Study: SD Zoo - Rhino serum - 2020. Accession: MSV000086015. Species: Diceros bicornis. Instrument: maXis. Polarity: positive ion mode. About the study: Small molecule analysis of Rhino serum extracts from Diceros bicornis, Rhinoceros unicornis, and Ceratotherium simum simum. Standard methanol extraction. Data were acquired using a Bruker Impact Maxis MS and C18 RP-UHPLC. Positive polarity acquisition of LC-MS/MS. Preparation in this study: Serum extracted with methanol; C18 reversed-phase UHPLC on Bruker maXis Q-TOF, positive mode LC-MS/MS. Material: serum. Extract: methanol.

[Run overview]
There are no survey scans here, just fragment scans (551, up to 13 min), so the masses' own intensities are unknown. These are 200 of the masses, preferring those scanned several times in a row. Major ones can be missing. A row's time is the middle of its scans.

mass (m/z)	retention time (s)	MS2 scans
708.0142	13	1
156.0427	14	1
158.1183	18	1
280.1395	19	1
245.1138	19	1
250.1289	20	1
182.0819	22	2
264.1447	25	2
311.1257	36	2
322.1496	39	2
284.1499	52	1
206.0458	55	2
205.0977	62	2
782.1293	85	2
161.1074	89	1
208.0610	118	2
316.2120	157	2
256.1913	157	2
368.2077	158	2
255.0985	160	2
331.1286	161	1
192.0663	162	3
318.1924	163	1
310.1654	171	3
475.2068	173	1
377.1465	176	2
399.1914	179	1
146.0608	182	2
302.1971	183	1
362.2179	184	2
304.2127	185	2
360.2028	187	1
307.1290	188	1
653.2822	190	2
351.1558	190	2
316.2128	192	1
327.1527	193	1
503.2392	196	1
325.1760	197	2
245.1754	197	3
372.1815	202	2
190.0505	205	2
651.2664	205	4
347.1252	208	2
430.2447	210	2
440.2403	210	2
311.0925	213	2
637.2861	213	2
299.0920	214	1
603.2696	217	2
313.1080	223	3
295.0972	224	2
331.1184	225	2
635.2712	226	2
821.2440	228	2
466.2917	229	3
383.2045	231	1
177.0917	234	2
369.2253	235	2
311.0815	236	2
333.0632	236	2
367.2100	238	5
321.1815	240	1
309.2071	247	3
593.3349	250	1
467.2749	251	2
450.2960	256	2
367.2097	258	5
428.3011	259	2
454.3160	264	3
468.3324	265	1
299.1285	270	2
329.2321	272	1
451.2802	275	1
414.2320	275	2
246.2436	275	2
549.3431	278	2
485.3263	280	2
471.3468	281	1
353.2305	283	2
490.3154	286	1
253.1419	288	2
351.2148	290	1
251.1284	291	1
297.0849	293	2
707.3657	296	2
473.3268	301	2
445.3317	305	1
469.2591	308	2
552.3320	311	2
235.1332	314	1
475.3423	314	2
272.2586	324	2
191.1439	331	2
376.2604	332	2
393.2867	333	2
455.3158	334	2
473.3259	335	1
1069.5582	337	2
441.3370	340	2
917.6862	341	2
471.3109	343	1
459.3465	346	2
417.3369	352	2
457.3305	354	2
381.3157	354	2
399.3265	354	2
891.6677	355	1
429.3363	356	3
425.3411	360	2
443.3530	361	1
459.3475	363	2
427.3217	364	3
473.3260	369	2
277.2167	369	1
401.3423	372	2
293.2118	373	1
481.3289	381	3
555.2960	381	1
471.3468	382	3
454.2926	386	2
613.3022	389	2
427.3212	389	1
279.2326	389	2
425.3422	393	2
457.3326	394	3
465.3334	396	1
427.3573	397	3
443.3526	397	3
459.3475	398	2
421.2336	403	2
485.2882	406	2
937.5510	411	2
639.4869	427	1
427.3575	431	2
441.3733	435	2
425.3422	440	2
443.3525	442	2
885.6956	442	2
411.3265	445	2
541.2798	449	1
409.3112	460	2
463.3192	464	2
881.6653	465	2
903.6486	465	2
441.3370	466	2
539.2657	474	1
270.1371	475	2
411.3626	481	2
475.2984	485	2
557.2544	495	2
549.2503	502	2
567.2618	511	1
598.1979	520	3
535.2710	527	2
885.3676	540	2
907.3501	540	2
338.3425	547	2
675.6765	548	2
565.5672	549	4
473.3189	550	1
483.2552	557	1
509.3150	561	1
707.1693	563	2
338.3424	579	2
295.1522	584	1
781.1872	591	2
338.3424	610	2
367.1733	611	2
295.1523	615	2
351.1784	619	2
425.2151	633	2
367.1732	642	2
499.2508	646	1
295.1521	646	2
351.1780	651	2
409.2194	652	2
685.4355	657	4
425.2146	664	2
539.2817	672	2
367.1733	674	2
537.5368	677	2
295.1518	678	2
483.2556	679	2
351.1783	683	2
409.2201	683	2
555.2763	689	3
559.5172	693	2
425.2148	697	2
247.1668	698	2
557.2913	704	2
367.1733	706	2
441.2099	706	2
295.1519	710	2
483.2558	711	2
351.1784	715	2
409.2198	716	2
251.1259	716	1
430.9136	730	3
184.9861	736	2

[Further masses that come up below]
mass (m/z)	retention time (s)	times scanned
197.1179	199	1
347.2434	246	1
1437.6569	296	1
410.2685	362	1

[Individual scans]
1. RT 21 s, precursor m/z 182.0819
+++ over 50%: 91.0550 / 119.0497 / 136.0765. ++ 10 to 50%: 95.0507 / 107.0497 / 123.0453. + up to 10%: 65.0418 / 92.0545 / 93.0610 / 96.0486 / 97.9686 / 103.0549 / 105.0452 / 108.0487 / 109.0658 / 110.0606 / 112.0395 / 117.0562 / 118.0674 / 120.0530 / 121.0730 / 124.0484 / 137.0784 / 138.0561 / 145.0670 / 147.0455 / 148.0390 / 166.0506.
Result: Tentative: Tyrosine (C9H11NO3, [M+H]+), NC(Cc1ccc(O)cc1)C(=O)O, or a close isomer. Ambiguous: 3-Hydroxyphenylalanine (NC(Cc1cccc(O)c1)C(=O)O) fits too. Class: Carboxylic acids and derivatives.
Peak formulas, by exact mass: 147.0455 = C9H7O2+ (loss of H2O + NH3); 136.0765 = C8H10NO+ (loss of CH2O2); 123.0453 = C7H7O2+ (loss of C2H5NO); 119.0497 = C8H7O+ (loss of CH5NO2); 117.0562 = C5H9O3+ (loss of C4H3N); 109.0658 = C7H9O+ (loss of C2H3NO2); 107.0497 = C7H7O+ (loss of C2H5NO2); 103.0549 = C8H7+ (loss of CH5NO3); 95.0507 = C6H7O+ (loss of C3H5NO2); 91.0550 = C7H7+ (loss of C2H5NO3)

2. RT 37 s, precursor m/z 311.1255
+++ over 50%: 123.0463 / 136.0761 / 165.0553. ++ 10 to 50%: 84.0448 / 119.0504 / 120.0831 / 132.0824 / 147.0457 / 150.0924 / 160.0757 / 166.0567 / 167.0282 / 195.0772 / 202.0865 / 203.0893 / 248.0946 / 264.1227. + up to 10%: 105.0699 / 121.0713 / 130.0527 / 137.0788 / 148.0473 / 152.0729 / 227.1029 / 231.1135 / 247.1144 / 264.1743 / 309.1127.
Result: Likely Glutamyltyrosine, NC(CCC(=O)NC(Cc1ccc(O)cc1)C(=O)O)C(=O)O or a close isomer (C14H18N2O6, [M+H]+). Estimated probability 0.74. Likely class: Carboxylic acids and derivatives.
Candidates for C14H18N2O6 [M+H]+, with the chance of each: Glutamyltyrosine, NC(CCC(=O)NC(Cc1ccc(O)cc1)C(=O)O)C(=O)O: 45%; tyrosylglutamic acid, NC(Cc1ccc(O)cc1)C(=O)NC(CCC(=O)O)C(=O)O: 7%; alpha-Glutamyl-Tyrosine, NC(CCC(=O)O)C(=O)NC(Cc1ccc(O)cc1)C(=O)O: 6%; other: 42%
Peak formulas, by exact mass: 231.1135 = C13H15N2O2+ (loss of CH4O4); 195.0772 = C9H11N2O3+; 165.0553 = C9H9O3+; 160.0757 = C10H10NO+; 150.0924 = C9H12NO+; 147.0457 = C9H7O2+; 136.0761 = C8H10NO+; 132.0824 = C9H10N+; 119.0504 = C8H7O+; 105.0699 = C8H9+; 84.0448 = C4H6NO+

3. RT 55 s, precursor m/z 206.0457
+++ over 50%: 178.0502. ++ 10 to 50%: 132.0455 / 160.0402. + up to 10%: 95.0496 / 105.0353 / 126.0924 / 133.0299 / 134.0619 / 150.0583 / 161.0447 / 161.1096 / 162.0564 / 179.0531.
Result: Formula C10H7NO4, ion [M+H]+. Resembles xanthurenic acid (O=C(O)c1cc(=O)c2cccc(O)c2[nH]1) but not peak for peak; possibly an isomer. Compound class: Organoheterocyclic compounds / Quinolines and derivatives.
Peak formulas, by exact mass: 178.0502 = C9H8NO3+ (loss of CO); 160.0402 = C9H6NO2+ (loss of CH2O2); 132.0455 = C8H6NO+ (loss of C2H2O3)

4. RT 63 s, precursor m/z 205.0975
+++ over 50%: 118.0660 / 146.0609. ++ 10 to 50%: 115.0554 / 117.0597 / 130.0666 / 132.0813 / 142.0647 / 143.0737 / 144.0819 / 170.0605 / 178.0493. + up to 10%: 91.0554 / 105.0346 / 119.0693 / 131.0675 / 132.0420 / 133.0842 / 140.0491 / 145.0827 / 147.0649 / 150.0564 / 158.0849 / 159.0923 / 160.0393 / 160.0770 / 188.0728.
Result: [M+H]+, C11H12N2O2, NC(Cc1c[nH]c2ccccc12)C(=O)O, Tryptophan [level 2]. Belongs to Organoheterocyclic compounds > Indoles and derivatives.
Peak formulas, by exact mass: 170.0605 = C11H8NO+ (loss of H2O + NH3); 159.0923 = C10H11N2+ tryptophan immonium; 146.0609 = C9H8NO+ (loss of C2H5NO); 144.0819 = C10H10N+ (loss of CH3NO2); 143.0737 = C10H9N+•; 132.0813 = C9H10N+ (loss of C2H3NO2); 130.0666 = C9H8N+ indolylmethyl (quinolinium); 118.0660 = C8H8N+ (loss of C3H5NO2); 115.0554 = C9H7+ (loss of C2H6N2O2); 91.0554 = C7H7+

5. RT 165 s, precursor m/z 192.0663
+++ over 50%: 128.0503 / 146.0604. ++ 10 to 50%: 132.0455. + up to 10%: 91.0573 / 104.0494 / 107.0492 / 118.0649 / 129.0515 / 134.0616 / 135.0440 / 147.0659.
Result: (2-oxo-2,3-dihydro-1H-indol-3-yl)acetic acid, C10H9NO3, [M+H]+, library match (level 2). SMILES c12ccccc1C(CC(=O)O)C(O)=N2 The spectrum does not separate it from 2-oxo-1,2,3,4-tetrahydroquinoline-4-carboxylic acid (O=C1CC(C(=O)O)c2ccccc2N1). Compound class: Indoles and derivatives.
Peak formulas, by exact mass: 146.0604 = C9H8NO+ (loss of CH2O2); 132.0455 = C8H6NO+ (loss of C2H4O2); 128.0503 = C9H6N+ (loss of CH2O2 + H2O); 118.0649 = C8H8N+ (loss of C2H2O3); 104.0494 = C7H6N+ (loss of C3H4O3)

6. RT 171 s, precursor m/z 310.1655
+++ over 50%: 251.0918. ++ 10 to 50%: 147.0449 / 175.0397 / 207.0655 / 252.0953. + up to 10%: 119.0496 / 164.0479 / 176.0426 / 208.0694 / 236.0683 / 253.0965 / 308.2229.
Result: C16H24NO5, seen as [M]+. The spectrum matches Sinapine, COc1cc(C=CC(=O)OCC[N+](C)(C)C)cc(OC)c1O (MSI level 2). Stereochemistry is not determined. Class: Phenylpropanoids and polyketides > Cinnamic acids and derivatives.
Peak formulas, by exact mass: 251.0918 = C13H15O5+ (loss of C3H9N); 207.0655 = C11H11O4+; 147.0449 = C9H7O2+ coumaroyl acylium; 119.0496 = C8H7O+

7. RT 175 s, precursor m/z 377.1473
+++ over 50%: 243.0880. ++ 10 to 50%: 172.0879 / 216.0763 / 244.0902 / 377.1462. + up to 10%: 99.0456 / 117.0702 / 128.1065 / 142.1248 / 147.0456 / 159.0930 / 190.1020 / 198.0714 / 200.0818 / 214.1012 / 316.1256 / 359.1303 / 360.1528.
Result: C17H20N4O6, [M+H]+: Riboflavin or an isomer (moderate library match). Cc1cc2nc3c(=O)[nH]c(=O)nc-3n(CC(O)C(O)C(O)CO)c2cc1C. Class: Organoheterocyclic compounds / Pteridines and derivatives.
Peak formulas, by exact mass: 377.1462 = C17H21N4O6+ precursor; 243.0880 = C11H15O6+; 172.0879 = C10H10N3+; 99.0456 = C5H7O2+

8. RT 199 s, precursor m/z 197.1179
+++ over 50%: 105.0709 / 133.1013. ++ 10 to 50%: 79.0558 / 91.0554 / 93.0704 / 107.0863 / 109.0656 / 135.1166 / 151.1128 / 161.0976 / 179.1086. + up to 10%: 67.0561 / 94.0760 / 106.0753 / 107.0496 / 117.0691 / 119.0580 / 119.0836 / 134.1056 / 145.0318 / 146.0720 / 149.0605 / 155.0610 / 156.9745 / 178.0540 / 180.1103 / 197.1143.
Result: [M+H]+ of C11H16O3. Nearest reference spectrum Loliolide, CC1(C)CC(O)CC2(C)OC(=O)C=C12; the fit is partial, so an isomer is as likely. Compound class: Organoheterocyclic compounds > Benzofurans.
Peak formulas, by exact mass: 179.1086 = C11H15O2+ (loss of H2O); 161.0976 = C11H13O+ (loss of 2 H2O); 151.1128 = C10H15O+ (loss of CH2O2); 133.1013 = C10H13+ (loss of CH2O2 + H2O); 109.0656 = C7H9O+ (loss of C4H8O2); 107.0863 = C8H11+ (loss of C3H6O3); 107.0496 = C7H7O+ (loss of C4H10O2); 105.0709 = C8H9+ (loss of C3H8O3); 93.0704 = C7H9+; 91.0554 = C7H7+

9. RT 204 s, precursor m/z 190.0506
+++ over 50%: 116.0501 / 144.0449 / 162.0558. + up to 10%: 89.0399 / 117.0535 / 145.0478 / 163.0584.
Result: Kynurenic acid, C10H7NO3, [M+H]+, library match (level 2). SMILES O=C(O)c1cc(O)c2ccccc2n1. Belongs to Organoheterocyclic compounds / Quinolines and derivatives.
Peak formulas, by exact mass: 162.0558 = C9H8NO2+ (loss of CO); 144.0449 = C9H6NO+ (loss of CH2O2); 116.0501 = C8H6N+ (loss of C2H2O3); 89.0399 = C7H5+

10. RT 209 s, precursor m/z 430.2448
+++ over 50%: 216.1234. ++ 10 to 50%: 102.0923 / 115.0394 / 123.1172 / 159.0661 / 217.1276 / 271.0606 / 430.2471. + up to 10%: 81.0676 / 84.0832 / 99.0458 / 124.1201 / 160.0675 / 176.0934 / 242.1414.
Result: Likely COC(=O)CCC(=O)OCCN1C(C)(C)CC(OC(=O)CCC(=O)OC)CC1(C)C (C21H35NO8, [M+H]+). Estimated probability 0.77. Likely class: Carboxylic acids and derivatives.
Candidates for C21H35NO8 [M+H]+, with the chance of each: COC(=O)CCC(=O)OCCN1C(C)(C)CC(OC(=O)CCC(=O)OC)CC1(C)C: 77%; other: 23%
Peak formulas, by exact mass: 430.2471 = C21H36NO8+ precursor; 216.1234 = C10H18NO4+; 159.0661 = C7H11O4+; 123.1172 = C9H15+; 115.0394 = C5H7O3+; 102.0923 = C5H12NO+

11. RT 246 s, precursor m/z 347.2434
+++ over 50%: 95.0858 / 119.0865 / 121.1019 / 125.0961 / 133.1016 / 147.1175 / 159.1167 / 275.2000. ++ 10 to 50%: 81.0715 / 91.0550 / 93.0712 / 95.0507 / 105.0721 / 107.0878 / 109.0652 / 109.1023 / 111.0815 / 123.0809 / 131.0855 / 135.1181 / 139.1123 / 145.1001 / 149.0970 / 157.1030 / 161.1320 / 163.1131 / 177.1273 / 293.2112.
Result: A weak lead: FA 18:1;O4, C18H34O6, [M+H]+. Estimated probability 0.64.
Peak formulas, by exact mass: 163.1131 = C11H15O+; 157.1030 = C12H13+; 149.0970 = C10H13O+; 147.1175 = C11H15+; 139.1123 = C9H15O+; 135.1181 = C10H15+; 133.1016 = C10H13+; 131.0855 = C10H11+; 125.0961 = C8H13O+; 123.0809 = C8H11O+; 121.1019 = C9H13+; 119.0865 = C9H11+; 111.0815 = C7H11O+; 109.1023 = C8H13+; 109.0652 = C7H9O+; 95.0858 = C7H11+; 95.0507 = C6H7O+; 93.0712 = C7H9+; 91.0550 = C7H7+

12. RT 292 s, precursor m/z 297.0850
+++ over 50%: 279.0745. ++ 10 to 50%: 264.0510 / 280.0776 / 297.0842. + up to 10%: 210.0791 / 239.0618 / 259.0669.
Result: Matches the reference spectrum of Flunixin. Formula C14H11F3N2O2, ion [M+H]+, structure Cc1c(Nc2ncccc2C(=O)O)cccc1C(F)(F)F. Class: Benzenoids > Benzene and substituted derivatives.
Peak formulas, by exact mass: 297.0842 = C14H12F3N2O2+ precursor; 279.0745 = C14H10F3N2O+ (loss of H2O); 264.0510 = C13H7F3N2O+•

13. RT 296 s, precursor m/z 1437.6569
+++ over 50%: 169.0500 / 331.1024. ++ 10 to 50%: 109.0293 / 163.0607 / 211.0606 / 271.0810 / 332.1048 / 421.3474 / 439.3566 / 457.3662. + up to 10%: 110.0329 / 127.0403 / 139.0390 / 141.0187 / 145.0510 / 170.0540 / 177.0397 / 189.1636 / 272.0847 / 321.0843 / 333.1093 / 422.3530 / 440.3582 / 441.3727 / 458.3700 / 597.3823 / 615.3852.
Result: Level 3: C67H104O33 | [M+H]+ | soyasaponin Ab or isomer | CC(=O)OCC1OC(OC2C(O)COC(OC3C(O)C(C)(C)CC4C5=CCC6C7(C)CCC(OC8OC(C(=O)O)C(O)C(O)C8OC8OC(CO)C(O)C(O)C8OC8OC(CO)C(O)C(O)C8O)C(C)(CO)C7CCC6(C)C5(C)CCC43C)C2O)C(OC(C)=O)C(OC(C)=O)C1OC(C)=O. Compound class: Lipids and lipid-like molecules / Prenol lipids.

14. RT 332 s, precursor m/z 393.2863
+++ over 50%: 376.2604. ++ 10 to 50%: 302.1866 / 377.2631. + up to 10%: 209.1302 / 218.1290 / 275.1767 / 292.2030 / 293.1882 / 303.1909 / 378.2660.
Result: Tentatively CC(C)(C)C(=O)Nc1cc(NC(=O)C(C)(C)C)cc(NC(=O)C(C)(C)C)c1 (C21H33N3O3, [M+NH4]+). Estimated probability 0.67. Likely class: Benzene and substituted derivatives.
Candidates for C21H33N3O3 [M+NH4]+, with the chance of each: CC(C)(C)C(=O)Nc1cc(NC(=O)C(C)(C)C)cc(NC(=O)C(C)(C)C)c1: 67%; N-[3,5-bis(2-methylbutanoylamino)phenyl]-2-methylbutanamide, CCC(C)C(=O)Nc1cc(NC(=O)C(C)CC)cc(NC(=O)C(C)CC)c1: 5%; other: 28%
Peak formulas, by exact mass: 376.2604 = C21H34N3O3+ (loss of NH3); 293.1882 = C16H25N2O3+; 292.2030 = C16H26N3O2+; 209.1302 = C11H17N2O2+

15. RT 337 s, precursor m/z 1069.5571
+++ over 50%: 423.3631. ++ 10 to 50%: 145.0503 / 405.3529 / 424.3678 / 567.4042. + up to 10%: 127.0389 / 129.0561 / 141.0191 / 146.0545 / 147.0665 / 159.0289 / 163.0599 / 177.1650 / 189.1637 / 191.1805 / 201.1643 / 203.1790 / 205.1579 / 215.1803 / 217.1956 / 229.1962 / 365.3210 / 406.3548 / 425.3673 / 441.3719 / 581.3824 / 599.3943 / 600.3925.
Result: Likely Soyasaponin bg, CC1=C(O)C(=O)CC(OC2CC(C)(C)CC3C4=CCC5C6(C)CCC(OC7OC(C(=O)O)C(O)C(O)C7OC7OC(CO)C(O)C(O)C7OC7OC(C)C(O)C(O)C7O)C(C)(CO)C6CCC5(C)C4(C)CCC23C)O1 or a close isomer (C54H84O21, [M+H]+). Estimated probability 0.72.
Peak formulas, by exact mass: 423.3631 = C30H47O+; 405.3529 = C30H45+; 229.1962 = C17H25+; 217.1956 = C16H25+; 201.1643 = C15H21+; 159.0289 = C6H7O5+; 147.0665 = C6H11O4+; 145.0503 = C6H9O4+; 141.0191 = C6H5O4+; 129.0561 = C6H9O3+; 127.0389 = C6H7O3+

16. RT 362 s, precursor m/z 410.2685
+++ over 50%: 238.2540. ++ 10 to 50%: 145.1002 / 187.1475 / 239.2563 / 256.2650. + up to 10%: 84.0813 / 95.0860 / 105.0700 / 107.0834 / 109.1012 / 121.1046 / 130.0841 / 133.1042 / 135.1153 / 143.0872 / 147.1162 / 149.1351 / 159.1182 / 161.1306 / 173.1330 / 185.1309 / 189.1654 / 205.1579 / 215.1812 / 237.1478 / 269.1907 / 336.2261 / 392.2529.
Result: Likely the lipid LPE O-14:1 (C19H40NO6P, [M+H]+). Estimated probability 0.74.
Peak formulas, by exact mass: 256.2650 = C16H34NO+; 238.2540 = C16H32N+; 215.1812 = C16H23+; 189.1654 = C14H21+; 159.1182 = C12H15+; 109.1012 = C8H13+; 105.0700 = C8H9+; 95.0860 = C7H11+; 84.0813 = C5H10N+

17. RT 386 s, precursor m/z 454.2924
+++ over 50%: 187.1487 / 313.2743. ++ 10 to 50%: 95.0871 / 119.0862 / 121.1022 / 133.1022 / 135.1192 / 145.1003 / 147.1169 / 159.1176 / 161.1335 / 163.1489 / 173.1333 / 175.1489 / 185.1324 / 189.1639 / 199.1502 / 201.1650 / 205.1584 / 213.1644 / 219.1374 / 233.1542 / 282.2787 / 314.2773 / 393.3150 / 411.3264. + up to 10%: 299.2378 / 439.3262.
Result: LPE 16:0, C21H44NO7P, [M+H]+; lysophosphatidylethanolamine by its class-specific fragments.
Peak formulas, by exact mass: 313.2743 = C19H37O3+; 233.1542 = C15H21O2+; 213.1644 = C16H21+; 201.1650 = C15H21+; 199.1502 = C15H19+; 187.1487 = C14H19+; 175.1489 = C13H19+; 173.1333 = C13H17+; 163.1489 = C12H19+; 161.1335 = C12H17+; 159.1176 = C12H15+; 147.1169 = C11H15+; 133.1022 = C10H13+; 121.1022 = C9H13+; 119.0862 = C9H11+

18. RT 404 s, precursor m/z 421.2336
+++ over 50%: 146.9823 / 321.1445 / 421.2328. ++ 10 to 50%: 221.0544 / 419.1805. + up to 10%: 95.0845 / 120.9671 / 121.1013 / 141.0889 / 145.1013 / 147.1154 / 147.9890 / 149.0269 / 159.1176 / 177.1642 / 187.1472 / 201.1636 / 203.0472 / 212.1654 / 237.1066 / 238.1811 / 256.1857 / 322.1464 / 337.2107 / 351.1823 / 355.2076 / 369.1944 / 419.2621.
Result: Tentatively Tri(butoxyethyl)phosphate, CCCCOCCOP(=O)(OCCOCCCC)OCCOCCCC (C18H39O7P, [M+Na]+). Estimated probability 0.52. Likely class: Organic phosphoric acids and derivatives. A better scan would help confirm this.
Candidates for C18H39O7P [M+Na]+, with the chance of each: Tri(butoxyethyl)phosphate, CCCCOCCOP(=O)(OCCOCCCC)OCCOCCCC: 57%; other: 43%
Peak formulas, by exact mass: 421.2328 = C18H39NaO7P+ precursor; 321.1445 = C12H27NaO6P+; 177.1642 = C13H21+; 159.1176 = C12H15+; 146.9823 = C2H5NaO4P+; 145.1013 = C11H13+; 141.0889 = C6H14NaO2+; 121.1013 = C9H13+

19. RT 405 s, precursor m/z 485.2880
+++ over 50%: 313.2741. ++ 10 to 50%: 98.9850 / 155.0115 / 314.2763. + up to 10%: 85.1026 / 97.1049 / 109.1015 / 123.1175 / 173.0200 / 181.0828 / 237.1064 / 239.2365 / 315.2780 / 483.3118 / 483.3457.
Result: Likely the lipid LPG 16:0 (C22H45O9P, [M+H]+).

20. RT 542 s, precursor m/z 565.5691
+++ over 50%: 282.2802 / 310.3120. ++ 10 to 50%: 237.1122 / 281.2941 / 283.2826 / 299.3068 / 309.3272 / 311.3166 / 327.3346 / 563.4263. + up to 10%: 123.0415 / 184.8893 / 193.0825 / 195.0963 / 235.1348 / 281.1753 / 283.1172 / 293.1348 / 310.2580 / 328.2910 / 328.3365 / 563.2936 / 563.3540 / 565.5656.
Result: Likely N-[2-(hexadecanoylamino)ethyl]octadecanamide, CCCCCCCCCCCCCCCCCC(=O)NCCNC(=O)CCCCCCCCCCCCCCC or a close isomer (C36H72N2O2, [M+H]+). Estimated probability 0.74. Likely class: Fatty Acyls. A better scan would help confirm this.
Peak formulas, by exact mass: 565.5656 = C36H73N2O2+ precursor; 310.3120 = C20H40NO+; 309.3272 = C20H41N2+; 299.3068 = C18H39N2O+; 282.2802 = C18H36NO+

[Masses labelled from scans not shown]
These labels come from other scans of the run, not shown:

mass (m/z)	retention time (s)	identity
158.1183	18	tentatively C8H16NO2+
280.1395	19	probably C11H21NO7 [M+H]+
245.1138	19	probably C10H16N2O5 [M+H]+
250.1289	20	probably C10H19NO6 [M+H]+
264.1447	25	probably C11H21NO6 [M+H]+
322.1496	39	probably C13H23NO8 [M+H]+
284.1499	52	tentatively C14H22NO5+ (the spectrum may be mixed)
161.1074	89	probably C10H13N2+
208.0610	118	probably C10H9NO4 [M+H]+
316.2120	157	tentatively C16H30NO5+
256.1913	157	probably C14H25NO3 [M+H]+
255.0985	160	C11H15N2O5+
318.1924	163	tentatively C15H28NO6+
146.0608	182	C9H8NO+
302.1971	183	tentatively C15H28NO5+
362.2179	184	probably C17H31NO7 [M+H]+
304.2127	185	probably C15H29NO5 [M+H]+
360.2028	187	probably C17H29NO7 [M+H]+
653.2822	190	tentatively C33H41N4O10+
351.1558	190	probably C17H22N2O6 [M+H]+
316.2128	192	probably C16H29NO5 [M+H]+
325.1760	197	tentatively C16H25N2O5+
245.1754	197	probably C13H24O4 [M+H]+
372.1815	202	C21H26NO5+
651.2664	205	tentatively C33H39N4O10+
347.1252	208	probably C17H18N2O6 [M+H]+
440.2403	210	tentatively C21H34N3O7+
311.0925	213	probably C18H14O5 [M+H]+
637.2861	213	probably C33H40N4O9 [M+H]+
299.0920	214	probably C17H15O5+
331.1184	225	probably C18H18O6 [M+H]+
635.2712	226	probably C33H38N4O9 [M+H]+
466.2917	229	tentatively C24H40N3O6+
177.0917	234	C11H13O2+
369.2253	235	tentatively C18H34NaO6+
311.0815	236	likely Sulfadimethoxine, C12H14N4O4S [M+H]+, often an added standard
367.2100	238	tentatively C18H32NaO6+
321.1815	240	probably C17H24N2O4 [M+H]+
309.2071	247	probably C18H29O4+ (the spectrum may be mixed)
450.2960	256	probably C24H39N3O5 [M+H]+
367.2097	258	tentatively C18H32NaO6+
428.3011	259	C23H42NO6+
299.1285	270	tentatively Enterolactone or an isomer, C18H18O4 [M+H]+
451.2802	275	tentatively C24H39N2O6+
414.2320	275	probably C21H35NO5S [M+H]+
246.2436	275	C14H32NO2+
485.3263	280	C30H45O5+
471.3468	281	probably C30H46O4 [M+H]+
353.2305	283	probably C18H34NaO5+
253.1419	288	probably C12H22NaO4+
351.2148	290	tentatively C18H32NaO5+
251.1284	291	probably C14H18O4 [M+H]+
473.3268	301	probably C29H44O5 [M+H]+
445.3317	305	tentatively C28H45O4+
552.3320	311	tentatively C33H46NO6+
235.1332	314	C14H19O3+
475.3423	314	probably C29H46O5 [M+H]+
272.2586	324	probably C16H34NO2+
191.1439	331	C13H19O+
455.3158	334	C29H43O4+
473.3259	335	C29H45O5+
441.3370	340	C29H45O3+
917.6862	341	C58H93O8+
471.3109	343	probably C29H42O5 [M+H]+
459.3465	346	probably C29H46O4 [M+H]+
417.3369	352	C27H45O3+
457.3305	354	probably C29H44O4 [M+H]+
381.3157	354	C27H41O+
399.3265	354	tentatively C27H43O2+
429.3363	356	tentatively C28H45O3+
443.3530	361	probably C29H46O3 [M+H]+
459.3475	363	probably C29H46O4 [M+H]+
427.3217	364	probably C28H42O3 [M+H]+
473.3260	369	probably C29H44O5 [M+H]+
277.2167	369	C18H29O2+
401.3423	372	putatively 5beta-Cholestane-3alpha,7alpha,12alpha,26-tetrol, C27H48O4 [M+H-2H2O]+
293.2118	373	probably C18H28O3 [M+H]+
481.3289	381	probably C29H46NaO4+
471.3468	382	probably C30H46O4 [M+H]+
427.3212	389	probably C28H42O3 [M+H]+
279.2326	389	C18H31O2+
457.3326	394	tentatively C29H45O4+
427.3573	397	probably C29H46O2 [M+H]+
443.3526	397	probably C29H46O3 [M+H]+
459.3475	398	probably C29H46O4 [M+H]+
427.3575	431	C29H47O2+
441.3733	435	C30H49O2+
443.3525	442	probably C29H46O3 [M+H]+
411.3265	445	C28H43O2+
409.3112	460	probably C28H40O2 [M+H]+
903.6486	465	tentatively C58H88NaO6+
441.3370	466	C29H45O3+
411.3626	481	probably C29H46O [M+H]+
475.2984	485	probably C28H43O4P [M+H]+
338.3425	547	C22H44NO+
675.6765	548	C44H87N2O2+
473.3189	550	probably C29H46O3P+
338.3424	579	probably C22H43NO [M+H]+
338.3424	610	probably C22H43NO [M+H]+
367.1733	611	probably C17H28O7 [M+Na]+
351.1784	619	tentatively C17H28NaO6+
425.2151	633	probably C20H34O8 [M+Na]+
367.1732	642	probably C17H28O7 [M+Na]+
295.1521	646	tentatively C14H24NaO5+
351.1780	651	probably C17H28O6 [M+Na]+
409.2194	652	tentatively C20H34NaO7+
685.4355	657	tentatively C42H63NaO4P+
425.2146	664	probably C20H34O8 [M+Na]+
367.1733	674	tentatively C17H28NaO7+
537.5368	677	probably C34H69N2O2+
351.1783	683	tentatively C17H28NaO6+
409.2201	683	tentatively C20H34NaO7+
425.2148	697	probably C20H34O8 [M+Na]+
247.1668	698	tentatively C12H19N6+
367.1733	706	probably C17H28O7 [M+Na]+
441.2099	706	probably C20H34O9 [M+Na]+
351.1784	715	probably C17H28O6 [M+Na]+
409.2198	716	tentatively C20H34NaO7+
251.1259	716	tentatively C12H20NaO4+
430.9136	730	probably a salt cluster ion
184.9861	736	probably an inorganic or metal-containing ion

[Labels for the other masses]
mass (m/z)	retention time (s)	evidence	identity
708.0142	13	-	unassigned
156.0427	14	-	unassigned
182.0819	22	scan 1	tentatively Tyrosine or an isomer, C9H11NO3 [M+H]+
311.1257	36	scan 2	likely Glutamyltyrosine or an isomer, C14H18N2O6 [M+H]+
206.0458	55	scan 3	tentatively xanthurenic acid or an isomer, C10H7NO4 [M+H]+
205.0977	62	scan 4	putatively Tryptophan, C11H12N2O2 [M+H]+
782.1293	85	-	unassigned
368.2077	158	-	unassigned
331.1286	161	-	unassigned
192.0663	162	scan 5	putatively (2-oxo-2,3-dihydro-1H-indol-3-yl)acetic acid or an isomer, C10H9NO3 [M+H]+
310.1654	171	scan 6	putatively Sinapine, C16H24NO5 [M]+
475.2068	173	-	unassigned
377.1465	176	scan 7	tentatively Riboflavin or an isomer, C17H20N4O6 [M+H]+
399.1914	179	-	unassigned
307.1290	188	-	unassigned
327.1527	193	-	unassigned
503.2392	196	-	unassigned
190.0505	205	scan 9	putatively Kynurenic acid, C10H7NO3 [M+H]+
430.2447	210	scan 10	likely COC(=O)CCC(=O)OCCN1C(C)(C)CC(OC(=O)CCC(=O)OC)CC1(C)C, C21H35NO8 [M+H]+, usually a lab contaminant
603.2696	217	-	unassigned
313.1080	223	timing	probably [M+H-H2O]+ of the molecule that gives 331.1184 (C18H18O6)
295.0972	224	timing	probably [M+H-2H2O]+ of the molecule that gives 331.1184 (C18H18O6)
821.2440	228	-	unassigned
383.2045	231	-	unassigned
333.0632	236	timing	probably [M+Na]+ of the molecule that gives 311.0815 (likely Sulfadimethoxine), often an added standard
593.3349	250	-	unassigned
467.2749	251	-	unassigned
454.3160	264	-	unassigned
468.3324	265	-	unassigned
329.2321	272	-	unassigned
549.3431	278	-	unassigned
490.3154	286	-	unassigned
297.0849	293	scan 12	putatively Flunixin, C14H11F3N2O2 [M+H]+
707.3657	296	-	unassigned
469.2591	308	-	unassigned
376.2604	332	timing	probably [M+H]+ of the molecule that gives 393.2867 (C21H33N3O3), usually a lab contaminant
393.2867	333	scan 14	tentatively CC(C)(C)C(=O)Nc1cc(NC(=O)C(C)(C)C)cc(NC(=O)C(C)(C)C)c1, C21H33N3O3 [M+NH4]+, usually a lab contaminant
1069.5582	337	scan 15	likely Soyasaponin bg or an isomer, C54H84O21 [M+H]+
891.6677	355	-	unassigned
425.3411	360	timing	probably [M+H-H2O]+ of the molecule that gives 443.3530 (C29H46O3)
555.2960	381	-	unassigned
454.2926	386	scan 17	LPE 16:0, C21H44NO7P [M+H]+
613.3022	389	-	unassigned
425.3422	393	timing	probably [M+H-H2O]+ of the molecule that gives 443.3526 (C29H46O3)
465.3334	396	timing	probably [M+Na]+ of the molecule that gives 443.3526 (C29H46O3)
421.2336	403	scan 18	tentatively Tri(butoxyethyl)phosphate, C18H39O7P [M+Na]+, usually a lab contaminant
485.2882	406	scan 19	likely LPG 16:0, C22H45O9P [M+H]+
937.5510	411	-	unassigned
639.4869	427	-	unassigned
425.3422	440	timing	probably [M+H-H2O]+ of the molecule that gives 443.3525 (C29H46O3)
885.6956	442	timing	probably [2M+H]+ of the molecule that gives 443.3525 (C29H46O3)
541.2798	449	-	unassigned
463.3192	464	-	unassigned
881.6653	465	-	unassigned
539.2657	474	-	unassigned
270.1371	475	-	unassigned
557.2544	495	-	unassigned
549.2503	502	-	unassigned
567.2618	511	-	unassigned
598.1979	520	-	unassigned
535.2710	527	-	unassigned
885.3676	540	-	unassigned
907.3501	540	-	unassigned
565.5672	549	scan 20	likely N-[2-(hexadecanoylamino)ethyl]octadecanamide or an isomer, C36H72N2O2 [M+H]+, usually a lab contaminant
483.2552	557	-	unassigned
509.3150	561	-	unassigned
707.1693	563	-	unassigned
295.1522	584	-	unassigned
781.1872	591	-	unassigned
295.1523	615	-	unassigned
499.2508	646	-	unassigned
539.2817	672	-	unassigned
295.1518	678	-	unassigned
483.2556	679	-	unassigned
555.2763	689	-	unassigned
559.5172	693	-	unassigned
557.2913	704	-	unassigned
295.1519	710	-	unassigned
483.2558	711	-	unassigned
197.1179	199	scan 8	tentatively Loliolide or an isomer, C11H16O3 [M+H]+
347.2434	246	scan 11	tentatively FA 18:1;O4, C18H34O6 [M+H]+
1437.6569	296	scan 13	tentatively soyasaponin Ab or an isomer, C67H104O33 [M+H]+
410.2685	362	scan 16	likely LPE O-14:1, C19H40NO6P [M+H]+

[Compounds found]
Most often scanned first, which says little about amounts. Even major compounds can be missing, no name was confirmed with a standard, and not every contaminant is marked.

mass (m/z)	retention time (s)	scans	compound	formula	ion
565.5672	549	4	likely N-[2-(hexadecanoylamino)ethyl]octadecanamide or an isomer, usually a lab contaminant	C36H72N2O2	[M+H]+
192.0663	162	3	putatively (2-oxo-2,3-dihydro-1H-indol-3-yl)acetic acid or an isomer	C10H9NO3	[M+H]+
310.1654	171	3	putatively Sinapine	C16H24NO5	[M]+
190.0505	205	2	putatively Kynurenic acid	C10H7NO3	[M+H]+
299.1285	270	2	tentatively Enterolactone or an isomer	C18H18O4	[M+H]+
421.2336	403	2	tentatively Tri(butoxyethyl)phosphate, usually a lab contaminant	C18H39O7P	[M+Na]+
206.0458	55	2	tentatively xanthurenic acid or an isomer	C10H7NO4	[M+H]+
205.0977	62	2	putatively Tryptophan	C11H12N2O2	[M+H]+
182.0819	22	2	tentatively Tyrosine or an isomer	C9H11NO3	[M+H]+
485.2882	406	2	likely LPG 16:0	C22H45O9P	[M+H]+
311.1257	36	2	likely Glutamyltyrosine or an isomer	C14H18N2O6	[M+H]+
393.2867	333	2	tentatively CC(C)(C)C(=O)Nc1cc(NC(=O)C(C)(C)C)cc(NC(=O)C(C)(C)C)c1, usually a lab contaminant	C21H33N3O3	[M+NH4]+
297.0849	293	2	putatively Flunixin	C14H11F3N2O2	[M+H]+
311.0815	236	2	likely Sulfadimethoxine, often an added standard	C12H14N4O4S	[M+H]+
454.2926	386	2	LPE 16:0	C21H44NO7P	[M+H]+
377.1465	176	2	tentatively Riboflavin or an isomer	C17H20N4O6	[M+H]+
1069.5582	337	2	likely Soyasaponin bg or an isomer	C54H84O21	[M+H]+
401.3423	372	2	putatively 5beta-Cholestane-3alpha,7alpha,12alpha,26-tetrol	C27H48O4	[M+H-2H2O]+
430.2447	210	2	likely COC(=O)CCC(=O)OCCN1C(C)(C)CC(OC(=O)CCC(=O)OC)CC1(C)C, usually a lab contaminant	C21H35NO8	[M+H]+
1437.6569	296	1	tentatively soyasaponin Ab or an isomer	C67H104O33	[M+H]+
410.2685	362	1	likely LPE O-14:1	C19H40NO6P	[M+H]+
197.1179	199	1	tentatively Loliolide or an isomer	C11H16O3	[M+H]+
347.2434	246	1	tentatively FA 18:1;O4	C18H34O6	[M+H]+